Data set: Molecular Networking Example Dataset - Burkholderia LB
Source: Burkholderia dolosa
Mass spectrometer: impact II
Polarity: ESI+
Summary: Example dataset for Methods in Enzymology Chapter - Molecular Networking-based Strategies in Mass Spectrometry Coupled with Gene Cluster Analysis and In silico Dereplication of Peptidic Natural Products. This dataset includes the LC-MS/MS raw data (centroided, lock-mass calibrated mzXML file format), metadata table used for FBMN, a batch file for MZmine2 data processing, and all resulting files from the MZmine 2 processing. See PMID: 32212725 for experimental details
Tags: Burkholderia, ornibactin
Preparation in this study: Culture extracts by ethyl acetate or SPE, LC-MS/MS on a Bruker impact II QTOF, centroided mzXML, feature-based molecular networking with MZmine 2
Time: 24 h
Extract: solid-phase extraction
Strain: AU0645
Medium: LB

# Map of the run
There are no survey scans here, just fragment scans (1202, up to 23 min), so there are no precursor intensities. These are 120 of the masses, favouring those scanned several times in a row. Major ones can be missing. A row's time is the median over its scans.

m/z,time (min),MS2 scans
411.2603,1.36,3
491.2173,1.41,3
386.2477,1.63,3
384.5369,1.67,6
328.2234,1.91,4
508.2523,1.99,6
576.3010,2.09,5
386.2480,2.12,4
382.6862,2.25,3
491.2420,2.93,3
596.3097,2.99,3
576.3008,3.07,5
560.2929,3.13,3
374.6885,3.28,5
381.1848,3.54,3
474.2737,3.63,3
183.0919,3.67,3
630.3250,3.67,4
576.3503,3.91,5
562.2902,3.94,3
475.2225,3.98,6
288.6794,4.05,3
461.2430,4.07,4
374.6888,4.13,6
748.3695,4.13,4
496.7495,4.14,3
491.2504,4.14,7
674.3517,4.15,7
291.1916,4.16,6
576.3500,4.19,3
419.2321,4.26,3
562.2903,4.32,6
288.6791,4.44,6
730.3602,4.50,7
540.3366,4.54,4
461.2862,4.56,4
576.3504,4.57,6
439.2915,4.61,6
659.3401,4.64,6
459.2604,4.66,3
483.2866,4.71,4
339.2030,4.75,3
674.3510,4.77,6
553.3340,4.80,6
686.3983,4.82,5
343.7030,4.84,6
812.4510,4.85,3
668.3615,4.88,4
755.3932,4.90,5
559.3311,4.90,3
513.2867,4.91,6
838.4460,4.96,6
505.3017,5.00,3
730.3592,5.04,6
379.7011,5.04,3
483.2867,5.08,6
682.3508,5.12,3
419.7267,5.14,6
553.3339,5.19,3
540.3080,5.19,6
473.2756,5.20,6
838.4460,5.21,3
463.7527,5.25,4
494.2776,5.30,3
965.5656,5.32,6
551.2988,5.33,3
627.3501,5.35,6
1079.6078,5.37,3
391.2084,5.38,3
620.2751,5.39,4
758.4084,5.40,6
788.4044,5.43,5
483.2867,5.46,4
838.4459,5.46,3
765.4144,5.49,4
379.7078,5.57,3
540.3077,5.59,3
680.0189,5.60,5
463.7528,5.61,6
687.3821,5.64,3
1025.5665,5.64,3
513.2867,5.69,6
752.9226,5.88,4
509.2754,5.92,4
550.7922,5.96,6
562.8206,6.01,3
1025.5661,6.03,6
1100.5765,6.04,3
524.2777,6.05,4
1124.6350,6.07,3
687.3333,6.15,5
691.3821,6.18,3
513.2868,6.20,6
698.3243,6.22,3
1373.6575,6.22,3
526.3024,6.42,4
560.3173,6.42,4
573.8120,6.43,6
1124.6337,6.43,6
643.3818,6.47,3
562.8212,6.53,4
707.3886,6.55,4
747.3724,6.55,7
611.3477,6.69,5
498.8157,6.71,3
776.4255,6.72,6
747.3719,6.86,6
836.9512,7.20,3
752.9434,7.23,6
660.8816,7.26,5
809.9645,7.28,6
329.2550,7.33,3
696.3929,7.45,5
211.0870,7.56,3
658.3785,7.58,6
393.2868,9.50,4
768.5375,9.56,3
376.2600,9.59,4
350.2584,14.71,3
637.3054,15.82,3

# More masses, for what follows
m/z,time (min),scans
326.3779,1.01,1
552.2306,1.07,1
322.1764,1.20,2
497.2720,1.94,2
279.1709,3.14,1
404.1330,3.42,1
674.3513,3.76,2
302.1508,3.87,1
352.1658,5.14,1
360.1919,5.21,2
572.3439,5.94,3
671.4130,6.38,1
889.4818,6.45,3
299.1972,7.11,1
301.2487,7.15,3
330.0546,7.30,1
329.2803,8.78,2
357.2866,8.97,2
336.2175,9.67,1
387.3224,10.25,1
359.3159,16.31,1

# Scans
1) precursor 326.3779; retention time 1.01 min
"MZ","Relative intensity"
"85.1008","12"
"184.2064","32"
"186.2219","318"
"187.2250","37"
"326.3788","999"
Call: Didecyl-dimethylammonium, CCCCCCCCCC[N+](C)(C)CCCCCCCCCC or a close isomer (C22H48N, [M]+). (p = 0.96). Class: Organonitrogen compounds.
Peak assignments:
  326.3788: C22H48N+ (precursor)
  186.2219: C12H28N+
  184.2064: C12H26N+

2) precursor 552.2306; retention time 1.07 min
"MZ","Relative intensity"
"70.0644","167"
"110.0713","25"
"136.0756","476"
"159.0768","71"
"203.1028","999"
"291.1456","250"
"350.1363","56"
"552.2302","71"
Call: [M+H]+ of C24H33N5O10; a weak lead is CC(NC(=O)C(N)CC(=O)O)C(=O)NC(Cc1ccc(O)cc1)C(=O)N1CCCC1C(=O)NC(CO)C(=O)O or something close to it. (p = 0.52). Class: Polypeptides.
Ranked candidates for C24H33N5O10 [M+H]+:
  CC(NC(=O)C(N)CC(=O)O)C(=O)NC(Cc1ccc(O)cc1)C(=O)N1CCCC1C(=O)NC(CO)C(=O)O (24%)
  NCC(=O)NC(CCC(=O)O)C(=O)NC(Cc1ccc(O)cc1)C(=O)N1CCCC1C(=O)NC(CO)C(=O)O (in silico) (3%)
  not listed (73%)
Peak assignments:
  552.2302: C24H34N5O10+ (precursor)
  203.1028: C8H15N2O4+
  159.0768: C6H11N2O3+
  136.0756: C8H10NO+
  70.0644: C4H8N+

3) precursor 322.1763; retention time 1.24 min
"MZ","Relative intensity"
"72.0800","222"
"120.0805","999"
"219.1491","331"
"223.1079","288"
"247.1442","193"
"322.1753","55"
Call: [M+H]+ of C16H23N3O4; probably Val-Phe-Gly, CC(C)C(N)C(=O)NC(Cc1ccccc1)C(=O)NCC(=O)O or a near isomer. (p = 0.77). Class: Polypeptides.
Peak assignments:
  322.1753: C16H24N3O4+ (precursor)
  247.1442: C14H19N2O2+
  223.1079: C11H15N2O3+
  219.1491: C13H19N2O+
  120.0805: C8H10N+
  72.0800: C4H10N+

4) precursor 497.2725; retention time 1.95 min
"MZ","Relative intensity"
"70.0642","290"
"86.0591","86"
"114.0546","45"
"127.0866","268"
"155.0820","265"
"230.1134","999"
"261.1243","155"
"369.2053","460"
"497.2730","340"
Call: [M+H]+ of C22H36N6O7; a weak lead is CCC(C)C(NC(=O)C1CCCN1C(=O)CN)C(=O)N1CCCC1C(=O)NC(CC(N)=O)C(=O)O or something close to it. (p = 0.51). Class: Polypeptides.
Ranked candidates for C22H36N6O7 [M+H]+:
  CCC(C)C(NC(=O)C1CCCN1C(=O)CN)C(=O)N1CCCC1C(=O)NC(CC(N)=O)C(=O)O (21%)
  CC(C)CC(NC(=O)C1CCCN1C(=O)CN)C(=O)N1CCCC1C(=O)NC(CC(N)=O)C(=O)O (in silico) (5%)
  CCC(C)C(NC(=O)CNC(=O)C1CCCN1)C(=O)N1CCCC1C(=O)NC(CC(N)=O)C(=O)O (in silico) (3%)
  not listed (71%)
Peak assignments:
  497.2730: C22H37N6O7+ (precursor)
  261.1243: C14H17N2O3+
  230.1134: C9H16N3O4+
  155.0820: C7H11N2O2+
  127.0866: C6H11N2O+
  114.0546: C5H8NO2+
  86.0591: C4H8NO+
  70.0642: C4H8N+

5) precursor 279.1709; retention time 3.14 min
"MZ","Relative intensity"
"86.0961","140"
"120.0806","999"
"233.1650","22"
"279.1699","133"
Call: [M+H]+ of C15H22N2O3; a weak lead is H-Phe-Leu-OH, CC(C)CC(NC(=O)C(N)Cc1ccccc1)C(=O)O or something close to it. (p = 0.55). Class: Carboxylic acids and derivatives.
Peak assignments:
  279.1699: C15H23N2O3+ (precursor)
  120.0806: C8H10N+
  86.0961: C5H12N+

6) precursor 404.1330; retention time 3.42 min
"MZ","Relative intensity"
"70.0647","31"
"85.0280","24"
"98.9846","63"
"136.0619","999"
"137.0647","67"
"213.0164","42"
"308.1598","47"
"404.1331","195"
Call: [M+H]+ of C14H22N5O7P; a weak lead is B-Factor, CCCCOP(=O)(O)OC1C(CO)OC(n2cnc3c(N)ncnc32)C1O or something close to it. (p = 0.51). Class: Purine nucleotides.
Ranked candidates for C14H22N5O7P [M+H]+:
  B-Factor, CCCCOP(=O)(O)OC1C(CO)OC(n2cnc3c(N)ncnc32)C1O (25%)
  not listed (75%)

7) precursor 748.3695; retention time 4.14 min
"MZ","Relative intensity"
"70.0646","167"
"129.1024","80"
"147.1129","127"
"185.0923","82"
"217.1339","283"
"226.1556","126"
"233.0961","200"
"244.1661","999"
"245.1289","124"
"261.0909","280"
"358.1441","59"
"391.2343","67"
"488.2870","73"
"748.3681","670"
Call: [M+H]+ of C35H53N7O9S; probably CSCCC(NC(=O)C(N)CCC(=O)O)C(=O)N1CCCC1C(=O)NC(Cc1ccccc1)C(=O)N1CCCC1C(=O)NC(CCCCN)C(=O)O or a near isomer. (p = 0.77). Class: Polypeptides.
Peak assignments:
  748.3681: C35H54N7O9S+ (precursor)
  245.1289: C14H17N2O2+
  244.1661: C11H22N3O3+
  226.1556: C11H20N3O2+
  217.1339: C13H17N2O+
  185.0923: C8H13N2O3+
  147.1129: C6H15N2O2+
  129.1024: C6H13N2O+
  70.0646: C4H8N+

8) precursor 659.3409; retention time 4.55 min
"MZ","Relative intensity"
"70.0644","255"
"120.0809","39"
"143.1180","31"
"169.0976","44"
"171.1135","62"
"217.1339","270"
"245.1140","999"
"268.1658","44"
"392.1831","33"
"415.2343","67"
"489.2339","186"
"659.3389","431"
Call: [M+H]+ of C32H46N6O9; probably CC(NC(=O)C(N)C(C)C)C(=O)N1CCCC1C(=O)NC(Cc1ccccc1)C(=O)N1CCCC1C(=O)NC(CCC(=O)O)C(=O)O or a near isomer. (p = 0.78). Class: Carboxylic acids and derivatives.
Peak assignments:
  659.3389: C32H47N6O9+ (precursor)
  268.1658: C13H22N3O3+
  217.1339: C13H17N2O+
  171.1135: C8H15N2O2+
  169.0976: C8H13N2O2+
  70.0644: C4H8N+

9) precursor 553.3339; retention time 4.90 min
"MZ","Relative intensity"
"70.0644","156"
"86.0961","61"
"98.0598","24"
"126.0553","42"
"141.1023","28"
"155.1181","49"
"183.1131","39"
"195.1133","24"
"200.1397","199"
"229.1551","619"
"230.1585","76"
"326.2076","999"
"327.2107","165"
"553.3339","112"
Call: [M+H]+ of C26H44N6O7; a weak lead is CCC(C)C(NC(=O)C(N)CC(N)=O)C(=O)N1CCCC1C(=O)N1CCCC1C(=O)NC(CC(C)C)C(=O)O or something close to it. (p = 0.53). Class: Polypeptides.
Peak assignments:
  553.3339: C26H45N6O7+ (precursor)
  326.2076: C16H28N3O4+
  229.1551: C11H21N2O3+
  200.1397: C9H18N3O2+
  155.1181: C8H15N2O+
  126.0553: C6H8NO2+
  86.0961: C5H12N+
  70.0644: C4H8N+

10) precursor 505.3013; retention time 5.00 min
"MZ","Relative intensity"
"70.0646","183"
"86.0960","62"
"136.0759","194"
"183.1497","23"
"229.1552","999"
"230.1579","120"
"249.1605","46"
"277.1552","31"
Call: [M+H]+ of C26H40N4O6; a weak lead is CCC(C)C(NC(=O)C1CCCN1C(=O)C(NC(=O)C(N)Cc1ccc(O)cc1)C(C)CC)C(=O)O or something close to it. (p = 0.53).
Peak assignments:
  249.1605: C14H21N2O2+
  229.1552: C11H21N2O3+
  136.0759: C8H10NO+
  86.0960: C5H12N+
  70.0646: C4H8N+

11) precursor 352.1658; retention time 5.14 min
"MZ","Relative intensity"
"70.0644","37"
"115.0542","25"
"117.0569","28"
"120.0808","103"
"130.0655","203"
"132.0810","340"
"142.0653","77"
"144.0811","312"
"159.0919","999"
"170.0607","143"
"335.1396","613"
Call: C20H21N3O3, seen as [M+H]+. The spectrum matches Trp-Phe, NC(Cc1c[nH]c2ccccc12)C(=O)NC(Cc1ccccc1)C(=O)O (MSI level 2). Class: Organic acids and derivatives / Carboxylic acids and derivatives.
Peak assignments:
  335.1396: C20H19N2O3+
  170.0607: C11H8NO+
  159.0919: C10H11N2+ tryptophan immonium
  144.0811: C10H10N+
  142.0653: C10H8N+
  132.0810: C9H10N+ from *Cc1c[nH]c2ccccc12
  130.0655: C9H8N+ indolylmethyl (quinolinium)
  120.0808: C8H10N+ phenylalanine immonium

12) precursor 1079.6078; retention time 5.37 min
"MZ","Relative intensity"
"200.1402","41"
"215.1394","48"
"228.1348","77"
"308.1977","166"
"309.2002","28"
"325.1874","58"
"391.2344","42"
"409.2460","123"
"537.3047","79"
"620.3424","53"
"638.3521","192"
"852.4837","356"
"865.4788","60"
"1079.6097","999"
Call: [M+H]+ of C49H82N12O15; a weak lead is CCC(C)C(NC(=O)C(N)CC(N)=O)C(=O)N1CCCC1C(=O)N1CCCC1C(=O)NC(CC(C)C)C(=O)NC(C(=O)NC(CCC(N)=O)C(=O)NC(C(=O)N1CCCC1C(=O)NC(C(=O)O)C(C)C)C(C)O)C(C)O or something close to it. (p = 0.51). Class: Polypeptides.
Ranked candidates for C49H82N12O15 [M+H]+:
  CCC(C)C(NC(=O)C(N)CC(N)=O)C(=O)N1CCCC1C(=O)N1CCCC1C(=O)NC(CC(C)C)C(=O)NC(C(=O)NC(CCC(N)=O)C(=O)NC(C(=O)N1CCCC1C(=O)NC(C(=O)O)C(C)C)C(C)O)C(C)O (23%)
  not listed (77%)
Peak assignments:
  1079.6097: C49H83N12O15+ (precursor)
  228.1348: C10H18N3O3+
  215.1394: C10H19N2O3+
  200.1402: C9H18N3O2+

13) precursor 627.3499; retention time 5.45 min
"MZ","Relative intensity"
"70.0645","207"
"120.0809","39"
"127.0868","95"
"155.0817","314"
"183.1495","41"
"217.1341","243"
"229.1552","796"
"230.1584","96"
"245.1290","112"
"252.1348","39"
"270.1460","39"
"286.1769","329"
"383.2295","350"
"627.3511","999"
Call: [M+H]+ of C32H46N6O7; probably Isoleucine, L-prolyl-phenylalanyl-prolylglycyl-prolyl-, CCC(C)C(NC(=O)C1CCCN1C(=O)CNC(=O)C1CCCN1C(=O)C(Cc1ccccc1)NC(=O)C1CCCN1)C(=O)O or a near isomer. (p = 0.71). Class: Polypeptides.
Peak assignments:
  627.3511: C32H47N6O7+ (precursor)
  252.1348: C12H18N3O3+
  245.1290: C14H17N2O2+
  229.1552: C11H21N2O3+
  217.1341: C13H17N2O+
  183.1495: C10H19N2O+
  155.0817: C7H11N2O2+
  127.0868: C6H11N2O+
  120.0809: C8H10N+
  70.0645: C4H8N+

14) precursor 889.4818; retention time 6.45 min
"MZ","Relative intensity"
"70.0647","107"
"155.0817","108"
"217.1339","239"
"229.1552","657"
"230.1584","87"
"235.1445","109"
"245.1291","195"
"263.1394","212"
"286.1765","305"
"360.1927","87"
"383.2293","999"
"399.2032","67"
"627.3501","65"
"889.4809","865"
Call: [M+H]+ of C46H64N8O10; a weak lead is CCC(C)C(NC(=O)C1CCCN1C(=O)CNC(=O)C1CCCN1C(=O)C(Cc1ccccc1)NC(=O)C1CCCN1C(=O)C(Cc1ccc(O)cc1)NC(=O)C(N)C(C)C)C(=O)O or something close to it. (p = 0.51). Class: Carboxylic acids and derivatives.
Ranked candidates for C46H64N8O10 [M+H]+:
  CCC(C)C(NC(=O)C1CCCN1C(=O)CNC(=O)C1CCCN1C(=O)C(Cc1ccccc1)NC(=O)C1CCCN1C(=O)C(Cc1ccc(O)cc1)NC(=O)C(N)C(C)C)C(=O)O (37%)
  CCC(C)C(NC(=O)C1CCCN1C(=O)CNC(=O)C1CCCN1C(=O)C(Cc1ccccc1)NC(=O)C1CCCN1C(=O)C(NC(=O)C(N)Cc1ccc(O)cc1)C(C)C)C(=O)O (in silico) (3%)
  not listed (60%)
Peak assignments:
  889.4809: C46H65N8O10+ (precursor)
  263.1394: C14H19N2O3+
  235.1445: C13H19N2O2+
  229.1552: C11H21N2O3+
  217.1339: C13H17N2O+
  155.0817: C7H11N2O2+
  70.0647: C4H8N+

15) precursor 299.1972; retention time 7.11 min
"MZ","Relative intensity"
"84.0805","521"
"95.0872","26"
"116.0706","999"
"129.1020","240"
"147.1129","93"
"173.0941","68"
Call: [M+H]+ of C15H26N2O4; probably 1-[2-(octanoylamino)acetyl]pyrrolidine-2-carboxylic acid, CCCCCCCC(=O)NCC(=O)N1CCCC1C(=O)O or a near isomer. (p = 0.74). Class: Carboxylic acids and derivatives.
Peak assignments:
  147.1129: C6H15N2O2+
  129.1020: C6H13N2O+
  116.0706: C5H10NO2+
  84.0805: C5H10N+

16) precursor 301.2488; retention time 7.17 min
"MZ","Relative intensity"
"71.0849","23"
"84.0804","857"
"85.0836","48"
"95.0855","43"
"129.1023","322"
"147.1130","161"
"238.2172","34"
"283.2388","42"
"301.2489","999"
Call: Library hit: Lys-C10:0; C16H32N2O3; [M+H]+; CCCCCCCCCC(=O)NC(CCCCN)C(=O)O. The spectrum does not separate it from C10:0 N-Acyl Lysine (CCCCCCCCCC(=O)NCCCCC(N)C(=O)O).
Peak assignments:
  301.2489: C16H33N2O3+ (precursor)
  283.2388: C16H31N2O2+
  238.2172: C15H28NO+
  147.1130: C6H15N2O2+
  129.1023: C6H13N2O+
  95.0855: C7H11+
  84.0804: C5H10N+
  71.0849: C5H11+

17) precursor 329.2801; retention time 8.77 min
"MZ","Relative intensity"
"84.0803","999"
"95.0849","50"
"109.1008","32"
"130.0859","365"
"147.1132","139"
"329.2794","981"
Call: [M+H]+ of C18H36N2O3; a weak lead is Lauroyl Lysine, CCCCCCCCCCCC(=O)NCCCCC(N)C(=O)O or something close to it. (p = 0.64). Class: Carboxylic acids and derivatives.
Peak assignments:
  329.2794: C18H37N2O3+ (precursor)
  147.1132: C6H15N2O2+
  130.0859: C6H12NO2+
  95.0849: C7H11+
  84.0803: C5H10N+

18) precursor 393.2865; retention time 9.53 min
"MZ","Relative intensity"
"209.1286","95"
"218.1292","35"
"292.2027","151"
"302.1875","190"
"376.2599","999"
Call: Tentatively CC(C)(C)C(=O)Nc1cc(NC(=O)C(C)(C)C)cc(NC(=O)C(C)(C)C)c1 (C21H33N3O3, [M+NH4]+). (p = 0.65). Class: Benzene and substituted derivatives.
Ranked candidates for C21H33N3O3 [M+NH4]+:
  CC(C)(C)C(=O)Nc1cc(NC(=O)C(C)(C)C)cc(NC(=O)C(C)(C)C)c1 (65%)
  N-[3,5-bis(2-methylbutanoylamino)phenyl]-2-methylbutanamide, CCC(C)C(=O)Nc1cc(NC(=O)C(C)CC)cc(NC(=O)C(C)CC)c1 (5%)
  not listed (30%)
Peak assignments:
  376.2599: C21H34N3O3+
  292.2027: C16H26N3O2+
  209.1286: C11H17N2O2+

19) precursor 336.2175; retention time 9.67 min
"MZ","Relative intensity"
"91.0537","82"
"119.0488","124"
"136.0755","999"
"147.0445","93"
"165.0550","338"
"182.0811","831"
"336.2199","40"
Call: C19H29NO4, seen as [M+H]+. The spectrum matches C10:0 N-Acyl Tyrosine, CCCCCCCCCC(=O)NC(Cc1ccc(O)cc1)C(=O)O (MSI level 2). (Organic acids and derivatives / Carboxylic acids and derivatives).
Peak assignments:
  336.2199: C19H30NO4+ (precursor)
  182.0811: C9H12NO3+ from *NC(Cc1ccc(O)cc1)C(=O)O
  165.0550: C9H9O3+ from *C(Cc1ccc(O)cc1)C(=O)O
  147.0445: C9H7O2+
  136.0755: C8H10NO+ tyrosine immonium
  119.0488: C8H7O+
  91.0537: C7H7+ benzyl/tropylium

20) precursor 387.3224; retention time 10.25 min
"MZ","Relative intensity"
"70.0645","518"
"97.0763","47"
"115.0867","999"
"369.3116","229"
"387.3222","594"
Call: [M+H]+ of C21H42N2O4; a weak lead is 3-hydroxyhexadecanoyl ornithine, CCCCCCCCCCCCCC(O)CC(=O)NC(CCCN)C(=O)O or something close to it. (p = 0.55). Class: Carboxylic acids and derivatives.
Peak assignments:
  387.3222: C21H43N2O4+ (precursor)
  369.3116: C21H41N2O3+
  115.0867: C5H11N2O+
  97.0763: C5H9N2+
  70.0645: C4H8N+

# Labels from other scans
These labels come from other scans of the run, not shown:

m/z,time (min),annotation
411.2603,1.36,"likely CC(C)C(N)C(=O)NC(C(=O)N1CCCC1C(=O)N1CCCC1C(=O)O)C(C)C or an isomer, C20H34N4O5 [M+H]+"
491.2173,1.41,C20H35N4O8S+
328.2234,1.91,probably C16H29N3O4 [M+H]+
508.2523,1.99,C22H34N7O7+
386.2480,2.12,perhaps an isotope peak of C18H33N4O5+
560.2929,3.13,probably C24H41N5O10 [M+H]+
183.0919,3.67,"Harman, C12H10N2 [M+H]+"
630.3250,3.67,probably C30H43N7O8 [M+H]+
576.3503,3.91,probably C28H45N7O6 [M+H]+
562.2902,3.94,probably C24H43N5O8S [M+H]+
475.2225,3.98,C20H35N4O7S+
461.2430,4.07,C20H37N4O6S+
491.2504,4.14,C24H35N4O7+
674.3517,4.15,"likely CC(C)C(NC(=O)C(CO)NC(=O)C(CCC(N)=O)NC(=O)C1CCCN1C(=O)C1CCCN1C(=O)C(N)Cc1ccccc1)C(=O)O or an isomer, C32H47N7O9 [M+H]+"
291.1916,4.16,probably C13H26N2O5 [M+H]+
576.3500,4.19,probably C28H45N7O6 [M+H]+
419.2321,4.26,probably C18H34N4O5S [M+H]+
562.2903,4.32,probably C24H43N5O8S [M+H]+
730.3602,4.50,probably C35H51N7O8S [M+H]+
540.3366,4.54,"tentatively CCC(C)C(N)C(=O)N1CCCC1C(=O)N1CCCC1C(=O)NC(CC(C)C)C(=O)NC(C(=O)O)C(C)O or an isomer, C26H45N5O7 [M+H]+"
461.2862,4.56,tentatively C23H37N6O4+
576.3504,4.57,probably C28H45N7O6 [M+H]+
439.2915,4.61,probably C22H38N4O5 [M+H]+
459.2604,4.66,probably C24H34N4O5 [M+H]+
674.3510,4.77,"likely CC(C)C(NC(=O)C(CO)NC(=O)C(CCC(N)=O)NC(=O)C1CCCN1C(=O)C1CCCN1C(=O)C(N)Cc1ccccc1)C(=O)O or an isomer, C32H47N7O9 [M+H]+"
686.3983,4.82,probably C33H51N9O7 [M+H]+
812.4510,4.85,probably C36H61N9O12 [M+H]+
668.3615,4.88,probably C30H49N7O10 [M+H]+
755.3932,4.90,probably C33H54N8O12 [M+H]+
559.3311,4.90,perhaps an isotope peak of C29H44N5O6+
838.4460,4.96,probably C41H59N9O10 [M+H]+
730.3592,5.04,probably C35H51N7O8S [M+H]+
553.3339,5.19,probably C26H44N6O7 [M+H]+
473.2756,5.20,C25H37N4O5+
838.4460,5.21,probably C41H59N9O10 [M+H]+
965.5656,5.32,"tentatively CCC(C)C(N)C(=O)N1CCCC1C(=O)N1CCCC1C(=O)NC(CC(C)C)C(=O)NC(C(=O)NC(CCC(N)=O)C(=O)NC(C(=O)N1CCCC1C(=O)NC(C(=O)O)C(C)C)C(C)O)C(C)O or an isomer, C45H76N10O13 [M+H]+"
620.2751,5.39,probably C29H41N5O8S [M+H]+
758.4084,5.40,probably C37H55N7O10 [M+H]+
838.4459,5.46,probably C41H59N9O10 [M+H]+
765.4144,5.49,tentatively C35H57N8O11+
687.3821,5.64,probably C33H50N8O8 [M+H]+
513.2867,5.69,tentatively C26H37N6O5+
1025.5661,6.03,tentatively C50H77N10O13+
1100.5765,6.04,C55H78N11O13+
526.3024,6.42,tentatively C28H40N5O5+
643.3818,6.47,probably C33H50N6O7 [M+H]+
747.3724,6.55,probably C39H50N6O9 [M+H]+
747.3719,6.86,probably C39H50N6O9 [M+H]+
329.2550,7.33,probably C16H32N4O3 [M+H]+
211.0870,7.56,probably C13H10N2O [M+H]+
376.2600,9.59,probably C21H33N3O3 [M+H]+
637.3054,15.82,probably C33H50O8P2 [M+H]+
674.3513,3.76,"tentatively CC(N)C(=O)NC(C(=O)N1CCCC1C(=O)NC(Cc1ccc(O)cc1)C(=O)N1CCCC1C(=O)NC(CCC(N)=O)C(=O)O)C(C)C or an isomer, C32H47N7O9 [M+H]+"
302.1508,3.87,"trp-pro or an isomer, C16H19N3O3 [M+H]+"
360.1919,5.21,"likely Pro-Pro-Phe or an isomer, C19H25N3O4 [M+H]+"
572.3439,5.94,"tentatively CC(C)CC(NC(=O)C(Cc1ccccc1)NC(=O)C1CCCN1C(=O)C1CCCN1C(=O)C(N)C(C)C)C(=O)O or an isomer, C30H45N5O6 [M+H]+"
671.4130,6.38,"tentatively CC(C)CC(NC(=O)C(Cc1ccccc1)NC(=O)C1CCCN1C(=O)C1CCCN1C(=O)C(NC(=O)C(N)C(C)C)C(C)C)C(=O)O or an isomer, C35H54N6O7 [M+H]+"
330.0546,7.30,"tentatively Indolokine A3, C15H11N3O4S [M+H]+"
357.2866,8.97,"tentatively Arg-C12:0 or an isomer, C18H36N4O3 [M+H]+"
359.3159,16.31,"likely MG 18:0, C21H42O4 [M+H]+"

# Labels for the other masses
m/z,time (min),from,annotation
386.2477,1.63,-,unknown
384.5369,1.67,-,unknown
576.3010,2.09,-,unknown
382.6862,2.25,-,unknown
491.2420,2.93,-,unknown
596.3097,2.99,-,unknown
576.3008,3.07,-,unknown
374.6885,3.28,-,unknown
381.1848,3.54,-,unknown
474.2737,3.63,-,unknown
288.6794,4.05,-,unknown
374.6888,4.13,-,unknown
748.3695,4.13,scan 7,"likely CSCCC(NC(=O)C(N)CCC(=O)O)C(=O)N1CCCC1C(=O)NC(Cc1ccccc1)C(=O)N1CCCC1C(=O)NC(CCCCN)C(=O)O or an isomer, C35H53N7O9S [M+H]+"
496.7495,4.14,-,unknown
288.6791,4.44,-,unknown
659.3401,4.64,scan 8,"likely CC(NC(=O)C(N)C(C)C)C(=O)N1CCCC1C(=O)NC(Cc1ccccc1)C(=O)N1CCCC1C(=O)NC(CCC(=O)O)C(=O)O or an isomer, C32H46N6O9 [M+H]+"
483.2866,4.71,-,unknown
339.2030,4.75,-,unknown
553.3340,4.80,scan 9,"tentatively CCC(C)C(NC(=O)C(N)CC(N)=O)C(=O)N1CCCC1C(=O)N1CCCC1C(=O)NC(CC(C)C)C(=O)O or an isomer, C26H44N6O7 [M+H]+"
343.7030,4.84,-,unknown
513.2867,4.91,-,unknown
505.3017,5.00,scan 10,"tentatively CCC(C)C(NC(=O)C1CCCN1C(=O)C(NC(=O)C(N)Cc1ccc(O)cc1)C(C)CC)C(=O)O or an isomer, C26H40N4O6 [M+H]+"
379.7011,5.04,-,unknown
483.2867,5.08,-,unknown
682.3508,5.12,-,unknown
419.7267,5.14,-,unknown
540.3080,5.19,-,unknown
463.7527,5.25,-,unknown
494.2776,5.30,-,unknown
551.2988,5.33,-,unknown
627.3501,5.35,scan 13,"likely Isoleucine, L-prolyl-phenylalanyl-prolylglycyl-prolyl- or an isomer, C32H46N6O7 [M+H]+"
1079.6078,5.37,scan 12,"tentatively CCC(C)C(NC(=O)C(N)CC(N)=O)C(=O)N1CCCC1C(=O)N1CCCC1C(=O)NC(CC(C)C)C(=O)NC(C(=O)NC(CCC(N)=O)C(=O)NC(C(=O)N1CCCC1C(=O)NC(C(=O)O)C(C)C)C(C)O)C(C)O or an isomer, C49H82N12O15 [M+H]+"
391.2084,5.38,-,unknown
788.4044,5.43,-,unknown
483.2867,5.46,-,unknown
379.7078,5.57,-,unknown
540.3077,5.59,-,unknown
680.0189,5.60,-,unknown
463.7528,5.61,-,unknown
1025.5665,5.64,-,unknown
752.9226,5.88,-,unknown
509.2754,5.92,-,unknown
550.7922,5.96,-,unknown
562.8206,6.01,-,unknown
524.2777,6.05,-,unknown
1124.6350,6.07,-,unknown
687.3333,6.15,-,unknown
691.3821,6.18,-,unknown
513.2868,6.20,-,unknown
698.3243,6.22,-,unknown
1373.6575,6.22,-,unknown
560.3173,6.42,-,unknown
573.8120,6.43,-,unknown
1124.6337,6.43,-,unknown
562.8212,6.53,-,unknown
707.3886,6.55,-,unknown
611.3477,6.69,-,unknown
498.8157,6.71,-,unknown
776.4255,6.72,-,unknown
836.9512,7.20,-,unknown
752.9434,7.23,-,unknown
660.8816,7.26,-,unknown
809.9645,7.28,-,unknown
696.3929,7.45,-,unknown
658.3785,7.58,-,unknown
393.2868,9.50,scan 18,"tentatively CC(C)(C)C(=O)Nc1cc(NC(=O)C(C)(C)C)cc(NC(=O)C(C)(C)C)c1, C21H33N3O3 [M+NH4]+, usually a lab contaminant"
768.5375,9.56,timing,"probably [2M+NH4]+ of the molecule that gives 393.2868 (C21H33N3O3), usually a lab contaminant"
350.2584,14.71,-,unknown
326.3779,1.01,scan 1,"Didecyl-dimethylammonium or an isomer, C22H48N [M]+, usually a lab contaminant"
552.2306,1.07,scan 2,"tentatively CC(NC(=O)C(N)CC(=O)O)C(=O)NC(Cc1ccc(O)cc1)C(=O)N1CCCC1C(=O)NC(CO)C(=O)O or an isomer, C24H33N5O10 [M+H]+"
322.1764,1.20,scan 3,"likely Val-Phe-Gly or an isomer, C16H23N3O4 [M+H]+"
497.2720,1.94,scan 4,"tentatively CCC(C)C(NC(=O)C1CCCN1C(=O)CN)C(=O)N1CCCC1C(=O)NC(CC(N)=O)C(=O)O or an isomer, C22H36N6O7 [M+H]+"
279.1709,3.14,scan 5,"tentatively H-Phe-Leu-OH or an isomer, C15H22N2O3 [M+H]+"
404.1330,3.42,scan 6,"tentatively B-Factor or an isomer, C14H22N5O7P [M+H]+"
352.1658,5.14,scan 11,"putatively Trp-Phe, C20H21N3O3 [M+H]+"
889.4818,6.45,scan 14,"tentatively CCC(C)C(NC(=O)C1CCCN1C(=O)CNC(=O)C1CCCN1C(=O)C(Cc1ccccc1)NC(=O)C1CCCN1C(=O)C(Cc1ccc(O)cc1)NC(=O)C(N)C(C)C)C(=O)O or an isomer, C46H64N8O10 [M+H]+"
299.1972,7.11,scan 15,"likely 1-[2-(octanoylamino)acetyl]pyrrolidine-2-carboxylic acid or an isomer, C15H26N2O4 [M+H]+"
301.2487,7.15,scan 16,"putatively Lys-C10:0 or an isomer, C16H32N2O3 [M+H]+"
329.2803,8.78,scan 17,"tentatively Lauroyl Lysine or an isomer, C18H36N2O3 [M+H]+"
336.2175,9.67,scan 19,"putatively C10:0 N-Acyl Tyrosine, C19H29NO4 [M+H]+"
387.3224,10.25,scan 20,"tentatively 3-hydroxyhexadecanoyl ornithine or an isomer, C21H42N2O4 [M+H]+"

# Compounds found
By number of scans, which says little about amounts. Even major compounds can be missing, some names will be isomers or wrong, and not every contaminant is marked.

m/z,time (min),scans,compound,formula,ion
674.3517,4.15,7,likely CC(C)C(NC(=O)C(CO)NC(=O)C(CCC(N)=O)NC(=O)C1CCCN1C(=O)C1CCCN1C(=O)C(N)Cc1ccccc1)C(=O)O or an isomer,C32H47N7O9,[M+H]+
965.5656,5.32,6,tentatively CCC(C)C(N)C(=O)N1CCCC1C(=O)N1CCCC1C(=O)NC(CC(C)C)C(=O)NC(C(=O)NC(CCC(N)=O)C(=O)NC(C(=O)N1CCCC1C(=O)NC(C(=O)O)C(C)C)C(C)O)C(C)O or an isomer,C45H76N10O13,[M+H]+
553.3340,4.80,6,tentatively CCC(C)C(NC(=O)C(N)CC(N)=O)C(=O)N1CCCC1C(=O)N1CCCC1C(=O)NC(CC(C)C)C(=O)O or an isomer,C26H44N6O7,[M+H]+
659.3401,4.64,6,likely CC(NC(=O)C(N)C(C)C)C(=O)N1CCCC1C(=O)NC(Cc1ccccc1)C(=O)N1CCCC1C(=O)NC(CCC(=O)O)C(=O)O or an isomer,C32H46N6O9,[M+H]+
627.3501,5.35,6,"likely Isoleucine, L-prolyl-phenylalanyl-prolylglycyl-prolyl- or an isomer",C32H46N6O7,[M+H]+
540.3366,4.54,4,tentatively CCC(C)C(N)C(=O)N1CCCC1C(=O)N1CCCC1C(=O)NC(CC(C)C)C(=O)NC(C(=O)O)C(C)O or an isomer,C26H45N5O7,[M+H]+
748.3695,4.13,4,likely CSCCC(NC(=O)C(N)CCC(=O)O)C(=O)N1CCCC1C(=O)NC(Cc1ccccc1)C(=O)N1CCCC1C(=O)NC(CCCCN)C(=O)O or an isomer,C35H53N7O9S,[M+H]+
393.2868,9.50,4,"tentatively CC(C)(C)C(=O)Nc1cc(NC(=O)C(C)(C)C)cc(NC(=O)C(C)(C)C)c1, usually a lab contaminant",C21H33N3O3,[M+NH4]+
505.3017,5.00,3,tentatively CCC(C)C(NC(=O)C1CCCN1C(=O)C(NC(=O)C(N)Cc1ccc(O)cc1)C(C)CC)C(=O)O or an isomer,C26H40N4O6,[M+H]+
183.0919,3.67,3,Harman,C12H10N2,[M+H]+
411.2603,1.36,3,likely CC(C)C(N)C(=O)NC(C(=O)N1CCCC1C(=O)N1CCCC1C(=O)O)C(C)C or an isomer,C20H34N4O5,[M+H]+
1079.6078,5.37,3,tentatively CCC(C)C(NC(=O)C(N)CC(N)=O)C(=O)N1CCCC1C(=O)N1CCCC1C(=O)NC(CC(C)C)C(=O)NC(C(=O)NC(CCC(N)=O)C(=O)NC(C(=O)N1CCCC1C(=O)NC(C(=O)O)C(C)C)C(C)O)C(C)O or an isomer,C49H82N12O15,[M+H]+
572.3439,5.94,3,tentatively CC(C)CC(NC(=O)C(Cc1ccccc1)NC(=O)C1CCCN1C(=O)C1CCCN1C(=O)C(N)C(C)C)C(=O)O or an isomer,C30H45N5O6,[M+H]+
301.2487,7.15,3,putatively Lys-C10:0 or an isomer,C16H32N2O3,[M+H]+
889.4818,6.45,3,tentatively CCC(C)C(NC(=O)C1CCCN1C(=O)CNC(=O)C1CCCN1C(=O)C(Cc1ccccc1)NC(=O)C1CCCN1C(=O)C(Cc1ccc(O)cc1)NC(=O)C(N)C(C)C)C(=O)O or an isomer,C46H64N8O10,[M+H]+
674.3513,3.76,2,tentatively CC(N)C(=O)NC(C(=O)N1CCCC1C(=O)NC(Cc1ccc(O)cc1)C(=O)N1CCCC1C(=O)NC(CCC(N)=O)C(=O)O)C(C)C or an isomer,C32H47N7O9,[M+H]+
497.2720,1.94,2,tentatively CCC(C)C(NC(=O)C1CCCN1C(=O)CN)C(=O)N1CCCC1C(=O)NC(CC(N)=O)C(=O)O or an isomer,C22H36N6O7,[M+H]+
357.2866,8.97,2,tentatively Arg-C12:0 or an isomer,C18H36N4O3,[M+H]+
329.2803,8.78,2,tentatively Lauroyl Lysine or an isomer,C18H36N2O3,[M+H]+
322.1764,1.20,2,likely Val-Phe-Gly or an isomer,C16H23N3O4,[M+H]+
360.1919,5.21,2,likely Pro-Pro-Phe or an isomer,C19H25N3O4,[M+H]+
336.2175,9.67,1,putatively C10:0 N-Acyl Tyrosine,C19H29NO4,[M+H]+
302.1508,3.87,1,trp-pro or an isomer,C16H19N3O3,[M+H]+
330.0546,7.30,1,tentatively Indolokine A3,C15H11N3O4S,[M+H]+
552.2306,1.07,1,tentatively CC(NC(=O)C(N)CC(=O)O)C(=O)NC(Cc1ccc(O)cc1)C(=O)N1CCCC1C(=O)NC(CO)C(=O)O or an isomer,C24H33N5O10,[M+H]+
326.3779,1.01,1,"Didecyl-dimethylammonium or an isomer, usually a lab contaminant",C22H48N,[M]+
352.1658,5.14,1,putatively Trp-Phe,C20H21N3O3,[M+H]+
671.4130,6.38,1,tentatively CC(C)CC(NC(=O)C(Cc1ccccc1)NC(=O)C1CCCN1C(=O)C1CCCN1C(=O)C(NC(=O)C(N)C(C)C)C(C)C)C(=O)O or an isomer,C35H54N6O7,[M+H]+
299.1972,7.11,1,likely 1-[2-(octanoylamino)acetyl]pyrrolidine-2-carboxylic acid or an isomer,C15H26N2O4,[M+H]+
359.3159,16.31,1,likely MG 18:0,C21H42O4,[M+H]+
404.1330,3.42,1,tentatively B-Factor or an isomer,C14H22N5O7P,[M+H]+
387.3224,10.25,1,tentatively 3-hydroxyhexadecanoyl ornithine or an isomer,C21H42N2O4,[M+H]+
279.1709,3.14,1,tentatively H-Phe-Leu-OH or an isomer,C15H22N2O3,[M+H]+